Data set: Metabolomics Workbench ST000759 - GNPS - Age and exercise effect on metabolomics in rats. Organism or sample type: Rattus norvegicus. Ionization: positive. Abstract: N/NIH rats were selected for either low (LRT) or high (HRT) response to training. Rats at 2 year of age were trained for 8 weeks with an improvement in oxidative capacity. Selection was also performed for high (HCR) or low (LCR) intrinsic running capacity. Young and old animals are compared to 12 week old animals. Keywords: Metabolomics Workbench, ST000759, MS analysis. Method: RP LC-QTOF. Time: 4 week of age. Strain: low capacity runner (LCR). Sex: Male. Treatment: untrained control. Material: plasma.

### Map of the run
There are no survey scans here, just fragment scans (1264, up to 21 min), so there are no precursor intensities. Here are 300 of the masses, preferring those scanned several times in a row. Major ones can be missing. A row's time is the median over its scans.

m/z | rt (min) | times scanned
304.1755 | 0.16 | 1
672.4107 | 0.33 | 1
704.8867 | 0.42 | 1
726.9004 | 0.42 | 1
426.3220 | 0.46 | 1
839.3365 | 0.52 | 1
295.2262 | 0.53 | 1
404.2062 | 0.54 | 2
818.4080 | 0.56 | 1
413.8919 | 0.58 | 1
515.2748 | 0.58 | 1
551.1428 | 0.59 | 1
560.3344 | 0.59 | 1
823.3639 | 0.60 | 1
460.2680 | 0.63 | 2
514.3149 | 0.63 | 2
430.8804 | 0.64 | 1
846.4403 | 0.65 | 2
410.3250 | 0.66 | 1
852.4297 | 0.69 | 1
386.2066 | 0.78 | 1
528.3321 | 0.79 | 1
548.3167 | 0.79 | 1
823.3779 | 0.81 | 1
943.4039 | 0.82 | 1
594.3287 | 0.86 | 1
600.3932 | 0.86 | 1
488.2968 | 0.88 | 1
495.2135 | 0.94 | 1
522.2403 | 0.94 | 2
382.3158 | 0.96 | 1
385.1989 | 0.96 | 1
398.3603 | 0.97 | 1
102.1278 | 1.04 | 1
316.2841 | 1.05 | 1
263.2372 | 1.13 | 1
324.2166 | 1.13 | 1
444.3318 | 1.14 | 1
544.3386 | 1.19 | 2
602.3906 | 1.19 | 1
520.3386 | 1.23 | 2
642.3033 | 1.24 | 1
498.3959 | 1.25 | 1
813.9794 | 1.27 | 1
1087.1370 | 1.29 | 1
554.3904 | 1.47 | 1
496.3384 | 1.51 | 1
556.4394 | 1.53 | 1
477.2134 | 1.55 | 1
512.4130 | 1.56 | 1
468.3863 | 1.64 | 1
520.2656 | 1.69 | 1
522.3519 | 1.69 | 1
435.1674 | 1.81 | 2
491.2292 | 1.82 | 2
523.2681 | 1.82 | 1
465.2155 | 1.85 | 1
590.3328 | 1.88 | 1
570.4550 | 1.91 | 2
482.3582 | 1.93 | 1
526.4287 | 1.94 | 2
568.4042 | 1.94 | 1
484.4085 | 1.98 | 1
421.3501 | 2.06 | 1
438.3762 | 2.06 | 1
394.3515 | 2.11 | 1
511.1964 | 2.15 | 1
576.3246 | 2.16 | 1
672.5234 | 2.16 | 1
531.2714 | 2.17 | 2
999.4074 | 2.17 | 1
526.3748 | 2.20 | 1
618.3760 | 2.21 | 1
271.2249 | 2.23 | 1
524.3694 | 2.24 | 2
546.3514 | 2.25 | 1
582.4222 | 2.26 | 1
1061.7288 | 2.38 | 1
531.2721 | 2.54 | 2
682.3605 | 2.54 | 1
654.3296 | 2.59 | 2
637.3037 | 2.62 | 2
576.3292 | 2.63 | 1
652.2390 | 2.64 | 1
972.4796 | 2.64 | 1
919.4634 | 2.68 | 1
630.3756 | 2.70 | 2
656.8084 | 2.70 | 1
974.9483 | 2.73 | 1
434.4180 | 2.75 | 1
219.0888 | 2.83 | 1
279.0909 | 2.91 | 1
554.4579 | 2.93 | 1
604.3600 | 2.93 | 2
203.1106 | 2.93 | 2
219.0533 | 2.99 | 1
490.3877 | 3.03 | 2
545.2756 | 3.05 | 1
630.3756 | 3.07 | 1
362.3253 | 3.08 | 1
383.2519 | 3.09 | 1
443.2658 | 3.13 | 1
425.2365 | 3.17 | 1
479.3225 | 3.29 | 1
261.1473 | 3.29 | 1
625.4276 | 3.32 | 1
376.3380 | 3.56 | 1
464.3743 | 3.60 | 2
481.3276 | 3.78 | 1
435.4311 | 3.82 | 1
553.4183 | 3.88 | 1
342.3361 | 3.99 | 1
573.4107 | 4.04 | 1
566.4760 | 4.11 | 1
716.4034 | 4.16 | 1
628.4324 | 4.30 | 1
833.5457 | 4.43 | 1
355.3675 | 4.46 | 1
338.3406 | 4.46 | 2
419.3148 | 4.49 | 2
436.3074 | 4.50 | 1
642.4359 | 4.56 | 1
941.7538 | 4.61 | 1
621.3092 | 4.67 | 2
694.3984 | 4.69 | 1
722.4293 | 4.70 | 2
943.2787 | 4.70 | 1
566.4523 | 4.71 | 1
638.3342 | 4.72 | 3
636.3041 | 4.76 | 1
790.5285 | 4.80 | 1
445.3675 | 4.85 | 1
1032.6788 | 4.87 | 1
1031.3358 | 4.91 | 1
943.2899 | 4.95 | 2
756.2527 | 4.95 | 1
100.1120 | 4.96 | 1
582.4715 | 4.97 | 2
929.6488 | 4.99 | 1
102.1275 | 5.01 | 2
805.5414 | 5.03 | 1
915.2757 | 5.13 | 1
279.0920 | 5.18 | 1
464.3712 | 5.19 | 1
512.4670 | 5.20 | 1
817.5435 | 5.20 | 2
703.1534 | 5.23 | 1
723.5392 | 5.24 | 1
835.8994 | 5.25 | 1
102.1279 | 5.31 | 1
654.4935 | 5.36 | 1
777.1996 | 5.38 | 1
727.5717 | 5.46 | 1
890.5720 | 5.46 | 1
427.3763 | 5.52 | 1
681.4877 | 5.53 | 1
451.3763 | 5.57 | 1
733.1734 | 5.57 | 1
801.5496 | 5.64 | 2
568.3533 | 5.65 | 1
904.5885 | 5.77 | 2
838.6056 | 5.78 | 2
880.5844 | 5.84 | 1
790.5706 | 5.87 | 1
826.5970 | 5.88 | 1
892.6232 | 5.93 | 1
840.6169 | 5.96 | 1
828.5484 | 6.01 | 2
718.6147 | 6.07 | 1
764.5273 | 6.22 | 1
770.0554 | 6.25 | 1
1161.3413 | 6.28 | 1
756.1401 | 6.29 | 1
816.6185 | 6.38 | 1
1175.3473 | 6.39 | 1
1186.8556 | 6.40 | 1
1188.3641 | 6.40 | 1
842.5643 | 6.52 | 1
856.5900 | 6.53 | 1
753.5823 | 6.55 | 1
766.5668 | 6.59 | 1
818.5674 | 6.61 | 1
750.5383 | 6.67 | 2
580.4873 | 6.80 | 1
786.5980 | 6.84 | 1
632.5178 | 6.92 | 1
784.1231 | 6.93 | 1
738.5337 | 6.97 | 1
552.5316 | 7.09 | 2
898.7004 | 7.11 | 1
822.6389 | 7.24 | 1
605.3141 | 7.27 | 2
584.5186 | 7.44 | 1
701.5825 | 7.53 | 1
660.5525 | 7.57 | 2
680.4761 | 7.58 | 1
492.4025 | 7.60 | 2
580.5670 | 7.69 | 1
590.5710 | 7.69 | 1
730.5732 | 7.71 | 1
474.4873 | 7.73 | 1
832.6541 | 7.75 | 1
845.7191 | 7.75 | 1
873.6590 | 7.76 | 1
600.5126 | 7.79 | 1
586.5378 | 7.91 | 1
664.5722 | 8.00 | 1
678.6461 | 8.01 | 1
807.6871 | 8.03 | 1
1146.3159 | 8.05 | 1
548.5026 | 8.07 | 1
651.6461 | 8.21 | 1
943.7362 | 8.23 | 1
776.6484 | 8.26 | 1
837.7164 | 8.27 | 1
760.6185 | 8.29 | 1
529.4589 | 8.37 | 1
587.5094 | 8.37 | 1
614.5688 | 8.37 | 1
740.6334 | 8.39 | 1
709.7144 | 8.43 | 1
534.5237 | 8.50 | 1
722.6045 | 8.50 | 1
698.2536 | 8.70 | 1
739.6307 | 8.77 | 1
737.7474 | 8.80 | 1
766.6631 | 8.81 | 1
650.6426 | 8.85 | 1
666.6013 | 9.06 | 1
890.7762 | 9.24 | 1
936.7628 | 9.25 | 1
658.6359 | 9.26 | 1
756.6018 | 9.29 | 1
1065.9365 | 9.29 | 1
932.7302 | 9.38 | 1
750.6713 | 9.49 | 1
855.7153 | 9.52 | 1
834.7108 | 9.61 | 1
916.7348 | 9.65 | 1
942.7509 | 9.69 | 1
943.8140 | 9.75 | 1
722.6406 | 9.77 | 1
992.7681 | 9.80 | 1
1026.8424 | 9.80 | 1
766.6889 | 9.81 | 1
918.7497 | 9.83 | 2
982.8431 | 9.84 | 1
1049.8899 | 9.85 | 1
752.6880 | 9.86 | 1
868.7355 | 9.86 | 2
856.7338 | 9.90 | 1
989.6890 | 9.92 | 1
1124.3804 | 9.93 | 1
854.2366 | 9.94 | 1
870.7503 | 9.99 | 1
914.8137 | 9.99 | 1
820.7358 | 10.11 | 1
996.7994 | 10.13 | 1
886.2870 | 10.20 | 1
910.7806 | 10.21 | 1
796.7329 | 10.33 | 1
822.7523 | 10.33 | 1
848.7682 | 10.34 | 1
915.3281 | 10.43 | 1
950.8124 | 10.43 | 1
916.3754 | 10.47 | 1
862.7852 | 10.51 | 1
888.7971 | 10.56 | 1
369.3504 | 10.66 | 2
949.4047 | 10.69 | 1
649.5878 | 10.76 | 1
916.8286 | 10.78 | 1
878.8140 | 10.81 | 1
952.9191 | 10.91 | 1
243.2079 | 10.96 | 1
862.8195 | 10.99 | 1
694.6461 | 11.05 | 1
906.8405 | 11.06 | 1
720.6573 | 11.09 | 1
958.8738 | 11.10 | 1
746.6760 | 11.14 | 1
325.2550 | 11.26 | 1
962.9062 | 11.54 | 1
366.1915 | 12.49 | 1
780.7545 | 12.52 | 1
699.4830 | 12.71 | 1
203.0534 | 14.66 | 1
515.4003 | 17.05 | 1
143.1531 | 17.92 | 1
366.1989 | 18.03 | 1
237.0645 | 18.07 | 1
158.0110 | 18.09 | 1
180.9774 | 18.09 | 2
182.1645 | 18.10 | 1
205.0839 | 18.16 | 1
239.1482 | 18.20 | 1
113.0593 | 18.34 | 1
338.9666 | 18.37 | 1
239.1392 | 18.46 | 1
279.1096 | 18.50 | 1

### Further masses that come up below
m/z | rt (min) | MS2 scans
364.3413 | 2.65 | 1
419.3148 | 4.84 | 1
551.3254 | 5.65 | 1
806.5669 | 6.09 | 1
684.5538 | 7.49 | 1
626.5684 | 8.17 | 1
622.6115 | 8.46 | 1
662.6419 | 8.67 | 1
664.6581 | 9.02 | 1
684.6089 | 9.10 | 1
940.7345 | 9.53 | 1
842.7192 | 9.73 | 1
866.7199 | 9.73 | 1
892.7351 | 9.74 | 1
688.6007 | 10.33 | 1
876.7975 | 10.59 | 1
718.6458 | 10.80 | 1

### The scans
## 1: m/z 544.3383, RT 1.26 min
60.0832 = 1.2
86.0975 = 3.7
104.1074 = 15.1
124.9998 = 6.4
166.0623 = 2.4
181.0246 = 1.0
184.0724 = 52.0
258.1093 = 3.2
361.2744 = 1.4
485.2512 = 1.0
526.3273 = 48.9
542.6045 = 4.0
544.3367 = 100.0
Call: Fragments are those of a lysophosphatidylcholine. Mass fits LPC 20:4, C28H50NO7P, as [M+H]+.
Peak assignments:
m/z 544.3367 C28H51NO7P+ (precursor)
m/z 526.3273 C28H49NO6P+ (loss of H2O)
m/z 258.1093 C8H21NO6P+
m/z 184.0724 C5H15NO4P+
m/z 166.0623 C5H13NO3P+
m/z 124.9998 C2H6O4P+
m/z 104.1074 C5H14NO+
m/z 86.0975 C5H12N+

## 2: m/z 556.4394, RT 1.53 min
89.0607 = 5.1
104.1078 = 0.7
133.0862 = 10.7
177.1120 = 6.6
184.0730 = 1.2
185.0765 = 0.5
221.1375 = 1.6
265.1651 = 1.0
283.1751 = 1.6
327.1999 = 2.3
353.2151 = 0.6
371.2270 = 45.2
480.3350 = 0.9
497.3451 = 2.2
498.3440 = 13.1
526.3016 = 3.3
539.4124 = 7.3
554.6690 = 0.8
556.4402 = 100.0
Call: Tentatively Octaethylene glycol monododecyl ether, CCCCCCCCCCCCOCCOCCOCCOCCOCCOCCOCCOCCO or a related isomer (C28H58O9, [M+NH4]+). (p = 0.70). Class: Organooxygen compounds.
Peak assignments:
m/z 556.4402 C28H62NO9+ (precursor)
m/z 539.4124 C28H59O9+ (loss of NH3)
m/z 371.2270 C16H35O9+
m/z 327.1999 C14H31O8+
m/z 177.1120 C8H17O4+
m/z 133.0862 C6H13O3+
m/z 89.0607 C4H9O2+

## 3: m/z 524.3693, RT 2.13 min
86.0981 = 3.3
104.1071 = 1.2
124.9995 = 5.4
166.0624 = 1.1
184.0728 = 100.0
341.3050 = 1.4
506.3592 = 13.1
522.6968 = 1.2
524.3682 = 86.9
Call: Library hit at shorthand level: LPC 18:0 | C26H54NO7P | [M+H]+. The spectrum gives chain length, not branching or attachment site. Class: lysophosphatidylcholine.
Peak assignments:
m/z 524.3682 C26H55NO7P+ (precursor)
m/z 506.3592 C26H53NO6P+ (loss of H2O)
m/z 184.0728 C5H15NO4P+
m/z 104.1071 C5H14NO+

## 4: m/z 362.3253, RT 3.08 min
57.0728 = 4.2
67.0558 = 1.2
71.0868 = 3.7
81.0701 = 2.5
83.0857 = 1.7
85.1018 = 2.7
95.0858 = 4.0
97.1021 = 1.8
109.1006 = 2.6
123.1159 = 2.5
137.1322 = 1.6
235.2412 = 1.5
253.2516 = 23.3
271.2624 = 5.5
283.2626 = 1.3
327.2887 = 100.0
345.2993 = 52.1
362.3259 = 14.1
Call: Probably MG 17:0, C20H40O4, as [M+NH4]+. (p = 0.83).
Peak assignments:
m/z 362.3259 C20H44NO4+ (precursor)
m/z 345.2993 C20H41O4+ (loss of NH3)
m/z 327.2887 C20H39O3+ (loss of H2O + NH3)
m/z 271.2624 C17H35O2+ (loss of C3H9NO2)
m/z 253.2516 C17H33O+

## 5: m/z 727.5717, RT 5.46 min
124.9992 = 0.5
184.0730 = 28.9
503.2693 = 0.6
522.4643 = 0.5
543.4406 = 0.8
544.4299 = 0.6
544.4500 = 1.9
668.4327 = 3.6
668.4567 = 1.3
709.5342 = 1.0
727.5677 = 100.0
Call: Lipid: SM 36:3;O2 (C41H79N2O6P, [M+H]+). Sum composition; the individual chains are not resolved.
Peak assignments:
m/z 727.5677 C41H80N2O6P+ (precursor)
m/z 544.4500 C31H63NO4P+
m/z 184.0730 C5H15NO4P+

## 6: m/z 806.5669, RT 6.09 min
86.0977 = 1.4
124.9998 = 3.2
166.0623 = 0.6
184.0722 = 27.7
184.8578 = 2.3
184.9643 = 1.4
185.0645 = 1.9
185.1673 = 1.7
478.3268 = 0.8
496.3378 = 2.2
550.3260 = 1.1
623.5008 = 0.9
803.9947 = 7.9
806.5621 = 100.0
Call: Fragments are those of a phosphatidylcholine. Mass fits PC 38:6, C46H80NO8P, as [M+H]+. Only the total of carbons and double bonds is known.
Peak assignments:
m/z 806.5621 C46H81NO8P+ (precursor)
m/z 496.3378 C24H51NO7P+
m/z 184.0722 C5H15NO4P+
m/z 124.9998 C2H6O4P+

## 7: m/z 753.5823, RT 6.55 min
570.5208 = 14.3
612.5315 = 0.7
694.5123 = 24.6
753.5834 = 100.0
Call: [M+Na]+ of SM 36:1;O2, C41H83N2O6P. (p = 0.95).
Peak assignments:
m/z 753.5834 C41H83N2NaO6P+ (precursor)
m/z 694.5123 C38H74NNaO6P+ (loss of C3H9N)

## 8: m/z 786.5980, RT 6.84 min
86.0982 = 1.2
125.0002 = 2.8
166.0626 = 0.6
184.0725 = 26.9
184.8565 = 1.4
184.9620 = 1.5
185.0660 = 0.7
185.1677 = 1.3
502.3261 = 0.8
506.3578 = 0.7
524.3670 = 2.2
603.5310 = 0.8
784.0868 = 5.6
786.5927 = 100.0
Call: Lipid: PC 36:2 (C44H84NO8P, [M+H]+). Sum composition; the individual chains are not resolved.
Peak assignments:
m/z 786.5927 C44H85NO8P+ (precursor)
m/z 184.0725 C5H15NO4P+
m/z 125.0002 C2H6O4P+

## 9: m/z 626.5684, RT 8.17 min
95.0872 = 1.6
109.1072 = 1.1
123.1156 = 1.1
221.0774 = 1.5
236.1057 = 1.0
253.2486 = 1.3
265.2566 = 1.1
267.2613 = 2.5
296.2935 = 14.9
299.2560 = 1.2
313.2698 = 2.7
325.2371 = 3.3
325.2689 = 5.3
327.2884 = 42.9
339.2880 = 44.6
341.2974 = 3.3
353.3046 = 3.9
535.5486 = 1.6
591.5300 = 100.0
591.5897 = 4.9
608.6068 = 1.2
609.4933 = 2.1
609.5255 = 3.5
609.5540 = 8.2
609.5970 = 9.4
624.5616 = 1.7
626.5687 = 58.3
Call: diacylglycerol; DG 17:0_18:1; C38H72O5; [M+NH4]+. Chain lengths come from the fragments; sn-positions and double-bond positions are open.
Peak assignments:
m/z 626.5687 C38H76NO5+ (precursor)
m/z 339.2880 C21H39O3+
m/z 327.2884 C20H39O3+
m/z 296.2935 C19H38NO+

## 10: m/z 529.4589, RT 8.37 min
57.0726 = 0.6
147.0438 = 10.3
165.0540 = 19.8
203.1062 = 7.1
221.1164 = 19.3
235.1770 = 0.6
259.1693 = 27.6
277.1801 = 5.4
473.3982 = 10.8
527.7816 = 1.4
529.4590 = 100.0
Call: Tentatively CCCCCCCCCCCCCCCCCCOC(=O)C=Cc1cc(C(C)(C)C)c(O)c(C(C)(C)C)c1 or a related isomer (C35H60O3, [M+H]+). (p = 0.69).
Peak assignments:
m/z 529.4590 C35H61O3+ (precursor)
m/z 473.3982 C31H53O3+ (loss of C4H8)
m/z 277.1801 C17H25O3+
m/z 259.1693 C17H23O2+
m/z 221.1164 C13H17O3+
m/z 203.1062 C13H15O2+
m/z 165.0540 C9H9O3+
m/z 147.0438 C9H7O2+

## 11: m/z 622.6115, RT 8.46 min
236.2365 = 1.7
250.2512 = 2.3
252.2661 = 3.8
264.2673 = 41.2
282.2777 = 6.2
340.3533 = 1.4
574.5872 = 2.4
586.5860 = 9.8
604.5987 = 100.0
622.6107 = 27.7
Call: ceramide; Cer 18:1;O2/22:0; C40H79NO3; [M+H]+. Double-bond positions are not determined.
Peak assignments:
m/z 622.6107 C40H80NO3+ (precursor)
m/z 604.5987 C40H78NO2+ (loss of H2O)
m/z 282.2777 C18H36NO+
m/z 264.2673 C18H34N+

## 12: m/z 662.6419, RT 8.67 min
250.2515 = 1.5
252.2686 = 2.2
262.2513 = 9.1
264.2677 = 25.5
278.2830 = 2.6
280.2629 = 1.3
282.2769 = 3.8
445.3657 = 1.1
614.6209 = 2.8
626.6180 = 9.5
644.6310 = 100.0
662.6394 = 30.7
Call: A weak lead: Cer 43:2;O2, C43H83NO3, [M+H]+. (p = 0.57).
Peak assignments:
m/z 662.6394 C43H84NO3+ (precursor)
m/z 644.6310 C43H82NO2+ (loss of H2O)
m/z 264.2677 C18H34N+
m/z 262.2513 C18H32N+

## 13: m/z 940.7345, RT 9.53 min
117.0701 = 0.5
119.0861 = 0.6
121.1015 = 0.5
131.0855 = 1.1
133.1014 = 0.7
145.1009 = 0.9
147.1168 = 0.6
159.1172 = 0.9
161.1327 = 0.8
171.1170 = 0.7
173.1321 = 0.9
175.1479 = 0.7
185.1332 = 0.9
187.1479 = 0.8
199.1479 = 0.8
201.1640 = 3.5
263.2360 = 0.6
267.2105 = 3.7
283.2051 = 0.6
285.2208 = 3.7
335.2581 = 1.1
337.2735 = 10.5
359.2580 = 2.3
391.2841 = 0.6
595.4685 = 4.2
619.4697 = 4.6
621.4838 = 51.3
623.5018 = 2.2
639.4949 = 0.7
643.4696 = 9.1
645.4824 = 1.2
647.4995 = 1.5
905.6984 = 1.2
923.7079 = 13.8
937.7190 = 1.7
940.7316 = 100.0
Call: Lipid: TG 58:12 (C61H94O6, [M+NH4]+). Sum composition; the individual chains are not resolved.
Peak assignments:
m/z 940.7316 C61H98NO6+ (precursor)
m/z 923.7079 C61H95O6+ (loss of NH3)
m/z 643.4696 C43H63O4+
m/z 623.5018 C41H67O4+
m/z 621.4838 C41H65O4+
m/z 619.4697 C41H63O4+
m/z 595.4685 C39H63O4+
m/z 359.2580 C23H35O3+
m/z 337.2735 C21H37O3+
m/z 285.2208 C20H29O+
m/z 267.2105 C20H27+
m/z 201.1640 C15H21+

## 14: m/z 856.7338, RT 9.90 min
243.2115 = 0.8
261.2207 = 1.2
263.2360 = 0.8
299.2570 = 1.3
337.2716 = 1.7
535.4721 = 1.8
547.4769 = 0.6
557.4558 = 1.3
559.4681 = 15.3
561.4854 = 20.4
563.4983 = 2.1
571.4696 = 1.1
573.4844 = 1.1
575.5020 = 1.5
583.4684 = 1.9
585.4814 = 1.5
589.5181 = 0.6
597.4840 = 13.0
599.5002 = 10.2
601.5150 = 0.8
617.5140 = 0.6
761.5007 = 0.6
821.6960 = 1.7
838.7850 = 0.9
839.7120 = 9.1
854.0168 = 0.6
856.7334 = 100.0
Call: Lipid: TG 51:5 (C54H94O6, [M+NH4]+).
Peak assignments:
m/z 856.7334 C54H98NO6+ (precursor)
m/z 839.7120 C54H95O6+ (loss of NH3)
m/z 821.6960 C54H93O5+ (loss of H2O + NH3)
m/z 601.5150 C39H69O4+
m/z 599.5002 C39H67O4+
m/z 597.4840 C39H65O4+
m/z 583.4684 C38H63O4+
m/z 575.5020 C37H67O4+
m/z 573.4844 C37H65O4+
m/z 571.4696 C37H63O4+
m/z 561.4854 C36H65O4+
m/z 559.4681 C36H63O4+
m/z 557.4558 C36H61O4+
m/z 535.4721 C34H63O4+
m/z 337.2716 C21H37O3+
m/z 299.2570 C18H35O3+
m/z 261.2207 C18H29O+

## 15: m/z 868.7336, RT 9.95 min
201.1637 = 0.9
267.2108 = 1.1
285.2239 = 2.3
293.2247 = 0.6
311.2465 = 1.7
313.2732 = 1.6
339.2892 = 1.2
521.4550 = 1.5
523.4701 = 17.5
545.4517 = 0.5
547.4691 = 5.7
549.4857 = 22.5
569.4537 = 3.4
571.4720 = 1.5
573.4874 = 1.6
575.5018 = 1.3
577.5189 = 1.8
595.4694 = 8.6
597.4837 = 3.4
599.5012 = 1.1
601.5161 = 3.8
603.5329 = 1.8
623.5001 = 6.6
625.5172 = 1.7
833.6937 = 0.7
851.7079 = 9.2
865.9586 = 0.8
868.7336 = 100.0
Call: Lipid: TG 52:6 (C55H94O6, [M+NH4]+). Only the total of carbons and double bonds is known.
Peak assignments:
m/z 868.7336 C55H98NO6+ (precursor)
m/z 851.7079 C55H95O6+ (loss of NH3)
m/z 625.5172 C41H69O4+
m/z 623.5001 C41H67O4+
m/z 603.5329 C39H71O4+
m/z 601.5161 C39H69O4+
m/z 599.5012 C39H67O4+
m/z 597.4837 C39H65O4+
m/z 595.4694 C39H63O4+
m/z 577.5189 C37H69O4+
m/z 575.5018 C37H67O4+
m/z 573.4874 C37H65O4+
m/z 571.4720 C37H63O4+
m/z 569.4537 C37H61O4+
m/z 549.4857 C35H65O4+
m/z 547.4691 C35H63O4+
m/z 523.4701 C33H63O4+
m/z 521.4550 C33H61O4+
m/z 339.2892 C21H39O3+
m/z 313.2732 C19H37O3+
m/z 267.2108 C20H27+

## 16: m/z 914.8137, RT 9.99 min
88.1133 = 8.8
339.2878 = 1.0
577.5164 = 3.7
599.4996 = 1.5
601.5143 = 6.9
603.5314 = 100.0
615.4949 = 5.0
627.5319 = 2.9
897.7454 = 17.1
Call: [M+NH4]+ of TG 55:4, C58H104O6 (rule-based lipid annotation). Sum composition; the individual chains are not resolved.
Peak assignments:
m/z 615.4949 C39H67O5+
m/z 603.5314 C39H71O4+

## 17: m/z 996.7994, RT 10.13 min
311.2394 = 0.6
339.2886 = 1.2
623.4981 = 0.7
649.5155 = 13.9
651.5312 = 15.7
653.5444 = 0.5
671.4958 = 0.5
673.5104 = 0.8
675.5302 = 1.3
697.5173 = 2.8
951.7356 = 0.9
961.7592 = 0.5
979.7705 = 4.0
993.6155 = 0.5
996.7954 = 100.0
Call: [M+NH4]+ of TG 62:12, C65H102O6 (rule-based lipid annotation).
Peak assignments:
m/z 996.7954 C65H106NO6+ (precursor)
m/z 979.7705 C65H103O6+ (loss of NH3)
m/z 697.5173 C47H69O4+
m/z 675.5302 C45H71O4+
m/z 651.5312 C43H71O4+
m/z 649.5155 C43H69O4+
m/z 339.2886 C21H39O3+

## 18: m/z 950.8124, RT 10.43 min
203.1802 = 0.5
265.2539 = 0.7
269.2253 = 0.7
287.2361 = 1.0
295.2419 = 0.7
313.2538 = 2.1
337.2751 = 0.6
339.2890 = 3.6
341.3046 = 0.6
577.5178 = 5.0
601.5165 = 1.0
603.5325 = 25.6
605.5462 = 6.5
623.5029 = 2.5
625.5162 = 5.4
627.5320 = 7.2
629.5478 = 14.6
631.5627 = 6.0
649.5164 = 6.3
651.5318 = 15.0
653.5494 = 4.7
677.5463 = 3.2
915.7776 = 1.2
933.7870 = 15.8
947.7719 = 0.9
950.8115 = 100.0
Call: triacylglycerol; TG 58:7; C61H104O6; [M+NH4]+.
Peak assignments:
m/z 950.8115 C61H108NO6+ (precursor)
m/z 933.7870 C61H105O6+ (loss of NH3)
m/z 915.7776 C61H103O5+ (loss of H2O + NH3)
m/z 677.5463 C45H73O4+
m/z 653.5494 C43H73O4+
m/z 651.5318 C43H71O4+
m/z 649.5164 C43H69O4+
m/z 631.5627 C41H75O4+
m/z 629.5478 C41H73O4+
m/z 627.5320 C41H71O4+
m/z 625.5162 C41H69O4+
m/z 623.5029 C41H67O4+
m/z 605.5462 C39H73O4+
m/z 603.5325 C39H71O4+
m/z 601.5165 C39H69O4+
m/z 577.5178 C37H69O4+
m/z 339.2890 C21H39O3+
m/z 313.2538 C22H33O+

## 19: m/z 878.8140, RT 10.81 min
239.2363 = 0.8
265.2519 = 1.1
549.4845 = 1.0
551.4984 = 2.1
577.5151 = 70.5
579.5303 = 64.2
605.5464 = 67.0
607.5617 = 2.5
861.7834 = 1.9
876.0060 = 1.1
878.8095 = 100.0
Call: Level 3: TG 52:1 | C55H104O6 | [M+NH4]+.
Peak assignments:
m/z 878.8095 C55H108NO6+ (precursor)
m/z 605.5464 C39H73O4+
m/z 577.5151 C37H69O4+

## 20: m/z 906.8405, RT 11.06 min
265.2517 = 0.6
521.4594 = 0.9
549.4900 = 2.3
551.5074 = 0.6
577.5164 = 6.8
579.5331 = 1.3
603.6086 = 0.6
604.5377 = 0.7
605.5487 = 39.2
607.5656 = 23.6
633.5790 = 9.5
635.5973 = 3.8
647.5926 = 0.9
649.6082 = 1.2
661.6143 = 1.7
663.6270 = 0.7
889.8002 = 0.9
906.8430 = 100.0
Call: triacylglycerol; TG 54:1; C57H108O6; [M+NH4]+.
Peak assignments:
m/z 906.8430 C57H112NO6+ (precursor)
m/z 661.6143 C43H81O4+
m/z 635.5973 C41H79O4+
m/z 633.5790 C41H77O4+
m/z 607.5656 C39H75O4+
m/z 605.5487 C39H73O4+
m/z 577.5164 C37H69O4+
m/z 549.4900 C35H65O4+

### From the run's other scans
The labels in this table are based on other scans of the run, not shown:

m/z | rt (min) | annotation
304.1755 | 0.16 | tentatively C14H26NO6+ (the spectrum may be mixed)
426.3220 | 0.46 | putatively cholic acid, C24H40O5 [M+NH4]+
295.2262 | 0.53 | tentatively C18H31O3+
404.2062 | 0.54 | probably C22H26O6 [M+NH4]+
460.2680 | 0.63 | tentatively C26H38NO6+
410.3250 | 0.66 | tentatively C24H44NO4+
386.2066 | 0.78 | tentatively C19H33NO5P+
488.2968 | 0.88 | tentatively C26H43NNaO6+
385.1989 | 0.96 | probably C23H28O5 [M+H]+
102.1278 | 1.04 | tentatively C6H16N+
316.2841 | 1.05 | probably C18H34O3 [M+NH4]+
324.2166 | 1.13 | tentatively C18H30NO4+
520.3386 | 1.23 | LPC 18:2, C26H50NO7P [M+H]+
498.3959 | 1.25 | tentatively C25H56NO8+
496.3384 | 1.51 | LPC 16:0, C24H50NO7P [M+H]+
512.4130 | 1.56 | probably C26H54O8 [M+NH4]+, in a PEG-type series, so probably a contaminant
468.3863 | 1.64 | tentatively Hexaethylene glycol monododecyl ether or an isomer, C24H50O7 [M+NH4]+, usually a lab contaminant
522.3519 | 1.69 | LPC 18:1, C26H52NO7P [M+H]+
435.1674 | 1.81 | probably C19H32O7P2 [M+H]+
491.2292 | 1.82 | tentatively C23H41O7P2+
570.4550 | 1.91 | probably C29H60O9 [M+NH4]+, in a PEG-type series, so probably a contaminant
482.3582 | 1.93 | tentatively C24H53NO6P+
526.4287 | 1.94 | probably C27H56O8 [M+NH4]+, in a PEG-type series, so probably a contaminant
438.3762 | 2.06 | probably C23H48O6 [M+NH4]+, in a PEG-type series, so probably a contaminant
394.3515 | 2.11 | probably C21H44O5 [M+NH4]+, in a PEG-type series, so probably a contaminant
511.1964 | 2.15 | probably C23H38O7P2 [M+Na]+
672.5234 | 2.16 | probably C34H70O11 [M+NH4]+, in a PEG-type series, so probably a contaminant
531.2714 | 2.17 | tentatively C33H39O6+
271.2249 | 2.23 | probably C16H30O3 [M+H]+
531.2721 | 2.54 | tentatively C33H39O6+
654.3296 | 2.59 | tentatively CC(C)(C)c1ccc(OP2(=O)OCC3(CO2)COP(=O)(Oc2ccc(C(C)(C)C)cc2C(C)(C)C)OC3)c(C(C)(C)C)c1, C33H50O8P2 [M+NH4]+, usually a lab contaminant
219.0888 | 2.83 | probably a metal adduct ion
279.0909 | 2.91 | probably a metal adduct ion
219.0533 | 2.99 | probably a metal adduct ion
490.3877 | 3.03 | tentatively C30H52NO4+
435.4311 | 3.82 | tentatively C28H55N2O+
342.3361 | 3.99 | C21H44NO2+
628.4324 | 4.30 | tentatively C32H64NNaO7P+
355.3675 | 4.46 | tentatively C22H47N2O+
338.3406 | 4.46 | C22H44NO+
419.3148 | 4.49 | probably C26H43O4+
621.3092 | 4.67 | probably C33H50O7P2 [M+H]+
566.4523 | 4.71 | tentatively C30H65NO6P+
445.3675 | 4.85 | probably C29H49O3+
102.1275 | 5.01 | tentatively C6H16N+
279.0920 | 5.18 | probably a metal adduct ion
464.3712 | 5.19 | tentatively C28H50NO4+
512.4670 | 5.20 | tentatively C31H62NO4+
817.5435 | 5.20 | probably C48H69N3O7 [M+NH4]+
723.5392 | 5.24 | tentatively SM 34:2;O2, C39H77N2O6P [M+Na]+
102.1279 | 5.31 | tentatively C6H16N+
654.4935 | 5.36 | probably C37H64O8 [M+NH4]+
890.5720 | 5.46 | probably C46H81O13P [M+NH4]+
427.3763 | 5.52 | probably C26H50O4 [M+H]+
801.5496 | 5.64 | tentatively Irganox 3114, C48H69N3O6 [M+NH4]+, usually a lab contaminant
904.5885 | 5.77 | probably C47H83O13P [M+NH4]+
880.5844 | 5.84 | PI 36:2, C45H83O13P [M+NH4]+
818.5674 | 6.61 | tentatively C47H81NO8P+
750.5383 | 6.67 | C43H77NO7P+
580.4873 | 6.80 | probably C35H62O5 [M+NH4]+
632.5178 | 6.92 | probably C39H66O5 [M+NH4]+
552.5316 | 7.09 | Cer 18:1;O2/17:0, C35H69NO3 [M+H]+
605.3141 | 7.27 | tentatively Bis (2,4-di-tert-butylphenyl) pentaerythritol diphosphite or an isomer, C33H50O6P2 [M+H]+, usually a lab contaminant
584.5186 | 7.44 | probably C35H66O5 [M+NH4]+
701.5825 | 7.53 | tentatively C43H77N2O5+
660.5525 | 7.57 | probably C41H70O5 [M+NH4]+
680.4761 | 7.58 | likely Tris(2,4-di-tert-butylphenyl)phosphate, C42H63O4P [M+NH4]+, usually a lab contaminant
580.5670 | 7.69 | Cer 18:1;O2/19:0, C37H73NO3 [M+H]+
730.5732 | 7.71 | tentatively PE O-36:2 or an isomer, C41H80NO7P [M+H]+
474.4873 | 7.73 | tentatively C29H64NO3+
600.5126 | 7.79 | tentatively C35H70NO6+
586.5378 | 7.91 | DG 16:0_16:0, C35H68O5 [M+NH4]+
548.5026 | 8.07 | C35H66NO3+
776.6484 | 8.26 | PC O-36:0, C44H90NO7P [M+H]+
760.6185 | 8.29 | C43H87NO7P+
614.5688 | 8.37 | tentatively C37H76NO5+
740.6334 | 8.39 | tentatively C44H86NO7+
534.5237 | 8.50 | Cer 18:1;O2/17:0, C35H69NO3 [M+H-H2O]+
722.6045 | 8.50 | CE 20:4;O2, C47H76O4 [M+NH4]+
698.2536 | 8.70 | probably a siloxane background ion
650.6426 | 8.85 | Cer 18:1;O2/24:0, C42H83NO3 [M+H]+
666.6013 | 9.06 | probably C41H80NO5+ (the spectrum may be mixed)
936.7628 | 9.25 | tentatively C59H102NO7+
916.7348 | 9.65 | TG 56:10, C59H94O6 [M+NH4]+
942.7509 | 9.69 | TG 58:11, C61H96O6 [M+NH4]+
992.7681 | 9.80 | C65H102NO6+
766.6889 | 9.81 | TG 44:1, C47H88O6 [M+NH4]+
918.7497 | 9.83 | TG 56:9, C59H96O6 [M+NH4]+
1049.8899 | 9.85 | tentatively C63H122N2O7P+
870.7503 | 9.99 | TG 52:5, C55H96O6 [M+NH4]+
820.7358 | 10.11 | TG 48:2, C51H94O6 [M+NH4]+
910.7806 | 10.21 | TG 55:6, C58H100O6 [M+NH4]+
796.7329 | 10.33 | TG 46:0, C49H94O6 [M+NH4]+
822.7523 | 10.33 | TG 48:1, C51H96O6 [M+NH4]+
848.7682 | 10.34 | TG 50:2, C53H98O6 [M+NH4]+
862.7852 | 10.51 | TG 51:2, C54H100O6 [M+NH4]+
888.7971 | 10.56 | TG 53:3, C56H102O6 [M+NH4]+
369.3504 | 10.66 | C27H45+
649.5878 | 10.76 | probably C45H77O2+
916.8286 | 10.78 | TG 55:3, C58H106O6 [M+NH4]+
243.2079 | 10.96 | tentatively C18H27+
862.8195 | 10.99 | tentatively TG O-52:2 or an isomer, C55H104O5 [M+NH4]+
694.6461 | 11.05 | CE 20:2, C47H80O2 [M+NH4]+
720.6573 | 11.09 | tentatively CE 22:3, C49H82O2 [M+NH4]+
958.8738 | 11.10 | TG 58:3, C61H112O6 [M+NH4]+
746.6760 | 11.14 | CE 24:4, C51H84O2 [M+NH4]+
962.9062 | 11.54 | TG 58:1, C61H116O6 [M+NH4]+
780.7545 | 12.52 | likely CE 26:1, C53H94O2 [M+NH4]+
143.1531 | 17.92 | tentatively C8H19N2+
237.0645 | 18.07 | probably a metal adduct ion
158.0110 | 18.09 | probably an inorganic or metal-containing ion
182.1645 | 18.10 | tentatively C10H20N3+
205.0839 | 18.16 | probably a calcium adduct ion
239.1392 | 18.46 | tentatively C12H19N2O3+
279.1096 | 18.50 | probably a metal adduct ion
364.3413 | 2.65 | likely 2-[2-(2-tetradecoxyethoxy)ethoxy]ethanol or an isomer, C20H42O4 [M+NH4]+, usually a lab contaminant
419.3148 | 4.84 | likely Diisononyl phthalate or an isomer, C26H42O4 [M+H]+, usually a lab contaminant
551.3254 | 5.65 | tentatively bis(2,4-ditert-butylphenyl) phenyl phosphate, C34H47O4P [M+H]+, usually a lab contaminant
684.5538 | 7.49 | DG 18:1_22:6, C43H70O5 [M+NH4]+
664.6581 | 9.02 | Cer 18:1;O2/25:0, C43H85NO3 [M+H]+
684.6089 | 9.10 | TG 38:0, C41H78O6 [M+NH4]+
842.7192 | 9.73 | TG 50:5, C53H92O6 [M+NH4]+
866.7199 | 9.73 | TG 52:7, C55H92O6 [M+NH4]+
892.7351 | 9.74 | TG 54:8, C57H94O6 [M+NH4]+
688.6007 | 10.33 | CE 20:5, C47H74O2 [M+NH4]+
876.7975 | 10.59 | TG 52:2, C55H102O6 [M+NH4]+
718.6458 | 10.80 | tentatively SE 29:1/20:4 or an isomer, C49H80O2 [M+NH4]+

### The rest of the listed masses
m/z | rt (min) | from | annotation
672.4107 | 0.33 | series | probably an ethoxylated polymer, in a series 44.026 Da apart in neutral mass
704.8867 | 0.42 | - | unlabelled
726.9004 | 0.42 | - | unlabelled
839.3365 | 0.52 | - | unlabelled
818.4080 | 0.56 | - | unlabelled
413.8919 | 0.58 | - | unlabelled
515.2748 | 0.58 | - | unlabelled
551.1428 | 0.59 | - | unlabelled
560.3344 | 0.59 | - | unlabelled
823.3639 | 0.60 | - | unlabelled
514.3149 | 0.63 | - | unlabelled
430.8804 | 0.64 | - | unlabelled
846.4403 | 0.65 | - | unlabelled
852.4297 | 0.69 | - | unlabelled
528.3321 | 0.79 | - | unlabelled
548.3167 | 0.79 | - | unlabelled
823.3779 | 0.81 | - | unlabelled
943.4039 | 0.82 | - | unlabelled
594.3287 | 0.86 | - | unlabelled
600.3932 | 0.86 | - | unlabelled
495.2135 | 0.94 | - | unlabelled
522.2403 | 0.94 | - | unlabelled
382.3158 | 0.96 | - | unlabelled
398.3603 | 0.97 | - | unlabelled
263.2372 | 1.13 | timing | probably [M+H-2H2O]+ of the molecule that gives 316.2841 (C18H34O3)
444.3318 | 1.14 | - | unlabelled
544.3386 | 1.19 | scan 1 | LPC 20:4, C28H50NO7P [M+H]+
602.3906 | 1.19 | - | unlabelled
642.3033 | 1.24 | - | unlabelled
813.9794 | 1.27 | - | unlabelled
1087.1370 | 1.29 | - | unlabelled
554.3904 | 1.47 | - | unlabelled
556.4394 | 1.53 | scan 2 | tentatively Octaethylene glycol monododecyl ether or an isomer, C28H58O9 [M+NH4]+, usually a lab contaminant
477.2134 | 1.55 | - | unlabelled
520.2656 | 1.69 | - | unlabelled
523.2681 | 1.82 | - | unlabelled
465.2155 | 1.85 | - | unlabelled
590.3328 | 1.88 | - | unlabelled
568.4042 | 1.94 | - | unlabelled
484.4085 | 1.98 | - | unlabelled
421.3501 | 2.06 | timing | probably [M+H]+ of the molecule that gives 438.3762 (C23H48O6), in a PEG-type series, so probably a contaminant
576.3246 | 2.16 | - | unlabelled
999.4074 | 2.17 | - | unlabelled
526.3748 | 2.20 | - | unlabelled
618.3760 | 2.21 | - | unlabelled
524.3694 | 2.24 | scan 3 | putatively LPC 18:0, C26H54NO7P [M+H]+
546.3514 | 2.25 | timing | probably [M+Na]+ of the molecule that gives 524.3694 (putatively LPC 18:0)
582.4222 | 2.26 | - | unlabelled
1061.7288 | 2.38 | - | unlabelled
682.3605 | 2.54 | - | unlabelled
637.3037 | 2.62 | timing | probably [M+H]+ of the molecule that gives 654.3296 (C33H50O8P2), usually a lab contaminant
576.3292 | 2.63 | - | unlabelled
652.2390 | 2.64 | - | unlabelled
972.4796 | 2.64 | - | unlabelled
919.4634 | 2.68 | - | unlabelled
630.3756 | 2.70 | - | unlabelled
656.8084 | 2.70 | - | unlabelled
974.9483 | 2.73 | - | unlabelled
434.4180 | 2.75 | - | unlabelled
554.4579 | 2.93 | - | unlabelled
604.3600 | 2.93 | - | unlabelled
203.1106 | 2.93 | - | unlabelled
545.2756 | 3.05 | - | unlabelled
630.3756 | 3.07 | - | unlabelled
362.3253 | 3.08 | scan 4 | likely MG 17:0, C20H40O4 [M+NH4]+
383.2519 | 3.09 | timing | probably [M+K]+ of the molecule that gives 362.3253 (likely MG 17:0)
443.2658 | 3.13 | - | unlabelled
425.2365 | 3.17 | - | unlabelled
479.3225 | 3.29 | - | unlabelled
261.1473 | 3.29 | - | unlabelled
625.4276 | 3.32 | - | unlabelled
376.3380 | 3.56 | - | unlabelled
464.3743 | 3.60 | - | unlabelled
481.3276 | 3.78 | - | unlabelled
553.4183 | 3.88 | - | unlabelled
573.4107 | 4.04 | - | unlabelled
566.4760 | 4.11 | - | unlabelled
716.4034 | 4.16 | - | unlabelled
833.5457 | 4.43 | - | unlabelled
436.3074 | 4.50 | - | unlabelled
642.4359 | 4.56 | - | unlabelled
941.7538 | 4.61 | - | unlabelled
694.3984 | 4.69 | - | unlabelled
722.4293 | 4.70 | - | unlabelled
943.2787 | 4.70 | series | probably an ethoxylated polymer, in a series 44.026 Da apart in neutral mass
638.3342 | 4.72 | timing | probably [M+NH4]+ of the molecule that gives 621.3092 (C33H50O7P2)
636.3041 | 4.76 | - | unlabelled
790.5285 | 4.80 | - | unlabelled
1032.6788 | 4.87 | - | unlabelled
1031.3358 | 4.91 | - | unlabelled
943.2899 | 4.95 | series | probably an ethoxylated polymer, in a series 44.026 Da apart in neutral mass
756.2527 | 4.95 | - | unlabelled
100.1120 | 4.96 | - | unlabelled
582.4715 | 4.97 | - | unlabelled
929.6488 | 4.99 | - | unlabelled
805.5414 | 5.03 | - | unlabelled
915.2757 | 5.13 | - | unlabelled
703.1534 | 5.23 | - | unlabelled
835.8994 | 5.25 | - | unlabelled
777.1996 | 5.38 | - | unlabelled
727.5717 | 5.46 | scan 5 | SM 36:3;O2, C41H79N2O6P [M+H]+
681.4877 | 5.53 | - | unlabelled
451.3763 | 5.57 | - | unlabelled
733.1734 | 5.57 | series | probably an ethoxylated polymer, in a series 44.026 Da apart in neutral mass
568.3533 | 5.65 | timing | probably [M+NH4]+ of the molecule that gives 551.3254 (tentatively bis(2,4-ditert-butylphenyl) phenyl phosphate), usually a lab contaminant
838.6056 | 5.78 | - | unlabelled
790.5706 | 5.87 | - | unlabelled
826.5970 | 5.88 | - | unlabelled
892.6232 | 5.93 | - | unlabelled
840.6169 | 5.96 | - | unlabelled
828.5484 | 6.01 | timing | probably [M+Na]+ of the molecule that gives 806.5669 (PC 38:6)
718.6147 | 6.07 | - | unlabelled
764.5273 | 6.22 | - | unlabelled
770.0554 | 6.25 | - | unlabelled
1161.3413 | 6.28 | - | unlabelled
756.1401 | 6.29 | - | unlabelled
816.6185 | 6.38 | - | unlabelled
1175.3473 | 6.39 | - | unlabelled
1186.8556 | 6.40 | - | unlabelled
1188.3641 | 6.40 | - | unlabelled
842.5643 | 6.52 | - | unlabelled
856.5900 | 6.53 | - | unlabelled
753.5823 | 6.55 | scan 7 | SM 36:1;O2, C41H83N2O6P [M+Na]+
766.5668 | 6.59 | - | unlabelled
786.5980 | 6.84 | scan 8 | PC 36:2, C44H84NO8P [M+H]+
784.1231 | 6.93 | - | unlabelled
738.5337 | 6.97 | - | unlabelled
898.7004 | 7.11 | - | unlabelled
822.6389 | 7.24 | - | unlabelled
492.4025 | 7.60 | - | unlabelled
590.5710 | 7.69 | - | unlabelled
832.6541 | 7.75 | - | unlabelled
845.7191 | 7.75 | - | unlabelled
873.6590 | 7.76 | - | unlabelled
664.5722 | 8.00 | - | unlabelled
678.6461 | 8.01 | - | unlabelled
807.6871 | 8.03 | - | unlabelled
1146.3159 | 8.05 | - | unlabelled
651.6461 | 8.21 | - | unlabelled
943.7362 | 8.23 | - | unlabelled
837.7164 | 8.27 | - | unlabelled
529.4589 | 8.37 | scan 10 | tentatively CCCCCCCCCCCCCCCCCCOC(=O)C=Cc1cc(C(C)(C)C)c(O)c(C(C)(C)C)c1 or an isomer, C35H60O3 [M+H]+, usually a lab contaminant
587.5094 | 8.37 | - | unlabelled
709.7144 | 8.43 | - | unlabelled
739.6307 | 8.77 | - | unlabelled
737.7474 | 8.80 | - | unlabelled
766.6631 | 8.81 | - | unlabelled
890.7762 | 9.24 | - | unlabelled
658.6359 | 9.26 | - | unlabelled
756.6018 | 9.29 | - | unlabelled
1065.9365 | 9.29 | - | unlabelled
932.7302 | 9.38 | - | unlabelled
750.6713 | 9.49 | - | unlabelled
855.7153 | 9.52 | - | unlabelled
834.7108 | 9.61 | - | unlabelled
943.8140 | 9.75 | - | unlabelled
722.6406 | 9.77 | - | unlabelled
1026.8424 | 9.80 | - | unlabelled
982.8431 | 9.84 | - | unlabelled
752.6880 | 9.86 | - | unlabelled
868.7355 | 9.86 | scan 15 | TG 52:6, C55H94O6 [M+NH4]+
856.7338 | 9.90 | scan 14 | TG 51:5, C54H94O6 [M+NH4]+
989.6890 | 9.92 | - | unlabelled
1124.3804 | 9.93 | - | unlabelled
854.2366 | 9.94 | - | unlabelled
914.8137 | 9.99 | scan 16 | TG 55:4, C58H104O6 [M+NH4]+
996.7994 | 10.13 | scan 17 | TG 62:12, C65H102O6 [M+NH4]+
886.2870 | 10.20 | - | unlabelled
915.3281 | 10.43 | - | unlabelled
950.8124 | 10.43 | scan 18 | TG 58:7, C61H104O6 [M+NH4]+
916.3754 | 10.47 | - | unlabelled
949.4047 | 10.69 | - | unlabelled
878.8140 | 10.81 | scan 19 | TG 52:1, C55H104O6 [M+NH4]+
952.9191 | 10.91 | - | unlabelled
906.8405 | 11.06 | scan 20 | TG 54:1, C57H108O6 [M+NH4]+
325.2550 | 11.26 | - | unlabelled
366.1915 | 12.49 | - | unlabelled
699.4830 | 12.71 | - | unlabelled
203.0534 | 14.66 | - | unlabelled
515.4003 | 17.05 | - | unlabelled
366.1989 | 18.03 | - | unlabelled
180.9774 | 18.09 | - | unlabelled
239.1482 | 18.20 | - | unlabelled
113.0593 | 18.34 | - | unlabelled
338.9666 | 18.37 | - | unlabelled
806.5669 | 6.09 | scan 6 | PC 38:6, C46H80NO8P [M+H]+
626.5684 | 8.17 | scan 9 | DG 17:0_18:1, C38H72O5 [M+NH4]+
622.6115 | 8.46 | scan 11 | Cer 18:1;O2/22:0, C40H79NO3 [M+H]+
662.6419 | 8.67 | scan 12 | tentatively Cer 43:2;O2, C43H83NO3 [M+H]+
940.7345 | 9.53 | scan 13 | TG 58:12, C61H94O6 [M+NH4]+

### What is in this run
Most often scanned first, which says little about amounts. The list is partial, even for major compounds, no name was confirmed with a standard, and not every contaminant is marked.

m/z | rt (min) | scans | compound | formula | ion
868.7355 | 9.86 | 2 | TG 52:6 | C55H94O6 | [M+NH4]+
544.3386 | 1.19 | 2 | LPC 20:4 | C28H50NO7P | [M+H]+
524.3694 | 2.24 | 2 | putatively LPC 18:0 | C26H54NO7P | [M+H]+
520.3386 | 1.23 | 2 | LPC 18:2 | C26H50NO7P | [M+H]+
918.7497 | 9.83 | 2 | TG 56:9 | C59H96O6 | [M+NH4]+
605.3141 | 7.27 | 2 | tentatively Bis (2,4-di-tert-butylphenyl) pentaerythritol diphosphite or an isomer, usually a lab contaminant | C33H50O6P2 | [M+H]+
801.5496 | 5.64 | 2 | tentatively Irganox 3114, usually a lab contaminant | C48H69N3O6 | [M+NH4]+
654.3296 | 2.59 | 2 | tentatively CC(C)(C)c1ccc(OP2(=O)OCC3(CO2)COP(=O)(Oc2ccc(C(C)(C)C)cc2C(C)(C)C)OC3)c(C(C)(C)C)c1, usually a lab contaminant | C33H50O8P2 | [M+NH4]+
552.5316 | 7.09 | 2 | Cer 18:1;O2/17:0 | C35H69NO3 | [M+H]+
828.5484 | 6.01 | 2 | PC 38:6 | C46H80NO8P | probably [M+Na]+
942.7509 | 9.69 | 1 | TG 58:11 | C61H96O6 | [M+NH4]+
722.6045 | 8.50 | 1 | CE 20:4;O2 | C47H76O4 | [M+NH4]+
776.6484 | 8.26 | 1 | PC O-36:0 | C44H90NO7P | [M+H]+
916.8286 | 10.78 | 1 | TG 55:3 | C58H106O6 | [M+NH4]+
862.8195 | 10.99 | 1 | tentatively TG O-52:2 or an isomer | C55H104O5 | [M+NH4]+
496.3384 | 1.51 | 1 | LPC 16:0 | C24H50NO7P | [M+H]+
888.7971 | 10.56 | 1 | TG 53:3 | C56H102O6 | [M+NH4]+
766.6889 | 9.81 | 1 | TG 44:1 | C47H88O6 | [M+NH4]+
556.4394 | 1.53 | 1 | tentatively Octaethylene glycol monododecyl ether or an isomer, usually a lab contaminant | C28H58O9 | [M+NH4]+
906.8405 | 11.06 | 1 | TG 54:1 | C57H108O6 | [M+NH4]+
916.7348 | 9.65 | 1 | TG 56:10 | C59H94O6 | [M+NH4]+
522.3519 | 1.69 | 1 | LPC 18:1 | C26H52NO7P | [M+H]+
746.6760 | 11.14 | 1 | CE 24:4 | C51H84O2 | [M+NH4]+
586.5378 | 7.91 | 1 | DG 16:0_16:0 | C35H68O5 | [M+NH4]+
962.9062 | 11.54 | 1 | TG 58:1 | C61H116O6 | [M+NH4]+
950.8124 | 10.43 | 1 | TG 58:7 | C61H104O6 | [M+NH4]+
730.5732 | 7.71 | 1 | tentatively PE O-36:2 or an isomer | C41H80NO7P | [M+H]+
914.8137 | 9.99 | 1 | TG 55:4 | C58H104O6 | [M+NH4]+
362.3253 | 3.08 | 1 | likely MG 17:0 | C20H40O4 | [M+NH4]+
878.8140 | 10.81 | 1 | TG 52:1 | C55H104O6 | [M+NH4]+
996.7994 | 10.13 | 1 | TG 62:12 | C65H102O6 | [M+NH4]+
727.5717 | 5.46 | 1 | SM 36:3;O2 | C41H79N2O6P | [M+H]+
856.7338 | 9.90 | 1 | TG 51:5 | C54H94O6 | [M+NH4]+
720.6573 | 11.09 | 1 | tentatively CE 22:3 | C49H82O2 | [M+NH4]+
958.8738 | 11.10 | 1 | TG 58:3 | C61H112O6 | [M+NH4]+
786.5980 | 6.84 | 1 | PC 36:2 | C44H84NO8P | [M+H]+
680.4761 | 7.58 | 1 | likely Tris(2,4-di-tert-butylphenyl)phosphate, usually a lab contaminant | C42H63O4P | [M+NH4]+
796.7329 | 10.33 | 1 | TG 46:0 | C49H94O6 | [M+NH4]+
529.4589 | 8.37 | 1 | tentatively CCCCCCCCCCCCCCCCCCOC(=O)C=Cc1cc(C(C)(C)C)c(O)c(C(C)(C)C)c1 or an isomer, usually a lab contaminant | C35H60O3 | [M+H]+
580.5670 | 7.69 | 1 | Cer 18:1;O2/19:0 | C37H73NO3 | [M+H]+
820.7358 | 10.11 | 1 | TG 48:2 | C51H94O6 | [M+NH4]+
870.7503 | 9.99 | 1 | TG 52:5 | C55H96O6 | [M+NH4]+
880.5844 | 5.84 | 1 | PI 36:2 | C45H83O13P | [M+NH4]+
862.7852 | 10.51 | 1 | TG 51:2 | C54H100O6 | [M+NH4]+
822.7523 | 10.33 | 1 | TG 48:1 | C51H96O6 | [M+NH4]+
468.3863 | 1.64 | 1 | tentatively Hexaethylene glycol monododecyl ether or an isomer, usually a lab contaminant | C24H50O7 | [M+NH4]+
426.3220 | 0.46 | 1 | putatively cholic acid | C24H40O5 | [M+NH4]+
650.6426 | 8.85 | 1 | Cer 18:1;O2/24:0 | C42H83NO3 | [M+H]+
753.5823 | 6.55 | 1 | SM 36:1;O2 | C41H83N2O6P | [M+Na]+
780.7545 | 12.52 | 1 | likely CE 26:1 | C53H94O2 | [M+NH4]+
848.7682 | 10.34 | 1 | TG 50:2 | C53H98O6 | [M+NH4]+
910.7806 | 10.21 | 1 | TG 55:6 | C58H100O6 | [M+NH4]+
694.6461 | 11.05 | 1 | CE 20:2 | C47H80O2 | [M+NH4]+
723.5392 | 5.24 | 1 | tentatively SM 34:2;O2 | C39H77N2O6P | [M+Na]+
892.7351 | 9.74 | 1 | TG 54:8 | C57H94O6 | [M+NH4]+
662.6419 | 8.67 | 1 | tentatively Cer 43:2;O2 | C43H83NO3 | [M+H]+
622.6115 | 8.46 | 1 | Cer 18:1;O2/22:0 | C40H79NO3 | [M+H]+
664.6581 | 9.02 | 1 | Cer 18:1;O2/25:0 | C43H85NO3 | [M+H]+
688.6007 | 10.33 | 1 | CE 20:5 | C47H74O2 | [M+NH4]+
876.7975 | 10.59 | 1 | TG 52:2 | C55H102O6 | [M+NH4]+
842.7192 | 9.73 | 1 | TG 50:5 | C53H92O6 | [M+NH4]+
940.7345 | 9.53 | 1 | TG 58:12 | C61H94O6 | [M+NH4]+
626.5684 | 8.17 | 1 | DG 17:0_18:1 | C38H72O5 | [M+NH4]+
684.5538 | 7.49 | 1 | DG 18:1_22:6 | C43H70O5 | [M+NH4]+
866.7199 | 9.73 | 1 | TG 52:7 | C55H92O6 | [M+NH4]+
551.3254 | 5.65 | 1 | tentatively bis(2,4-ditert-butylphenyl) phenyl phosphate, usually a lab contaminant | C34H47O4P | [M+H]+
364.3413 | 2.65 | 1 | likely 2-[2-(2-tetradecoxyethoxy)ethoxy]ethanol or an isomer, usually a lab contaminant | C20H42O4 | [M+NH4]+
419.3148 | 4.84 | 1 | likely Diisononyl phthalate or an isomer, usually a lab contaminant | C26H42O4 | [M+H]+
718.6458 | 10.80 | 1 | tentatively SE 29:1/20:4 or an isomer | C49H80O2 | [M+NH4]+
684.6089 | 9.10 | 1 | TG 38:0 | C41H78O6 | [M+NH4]+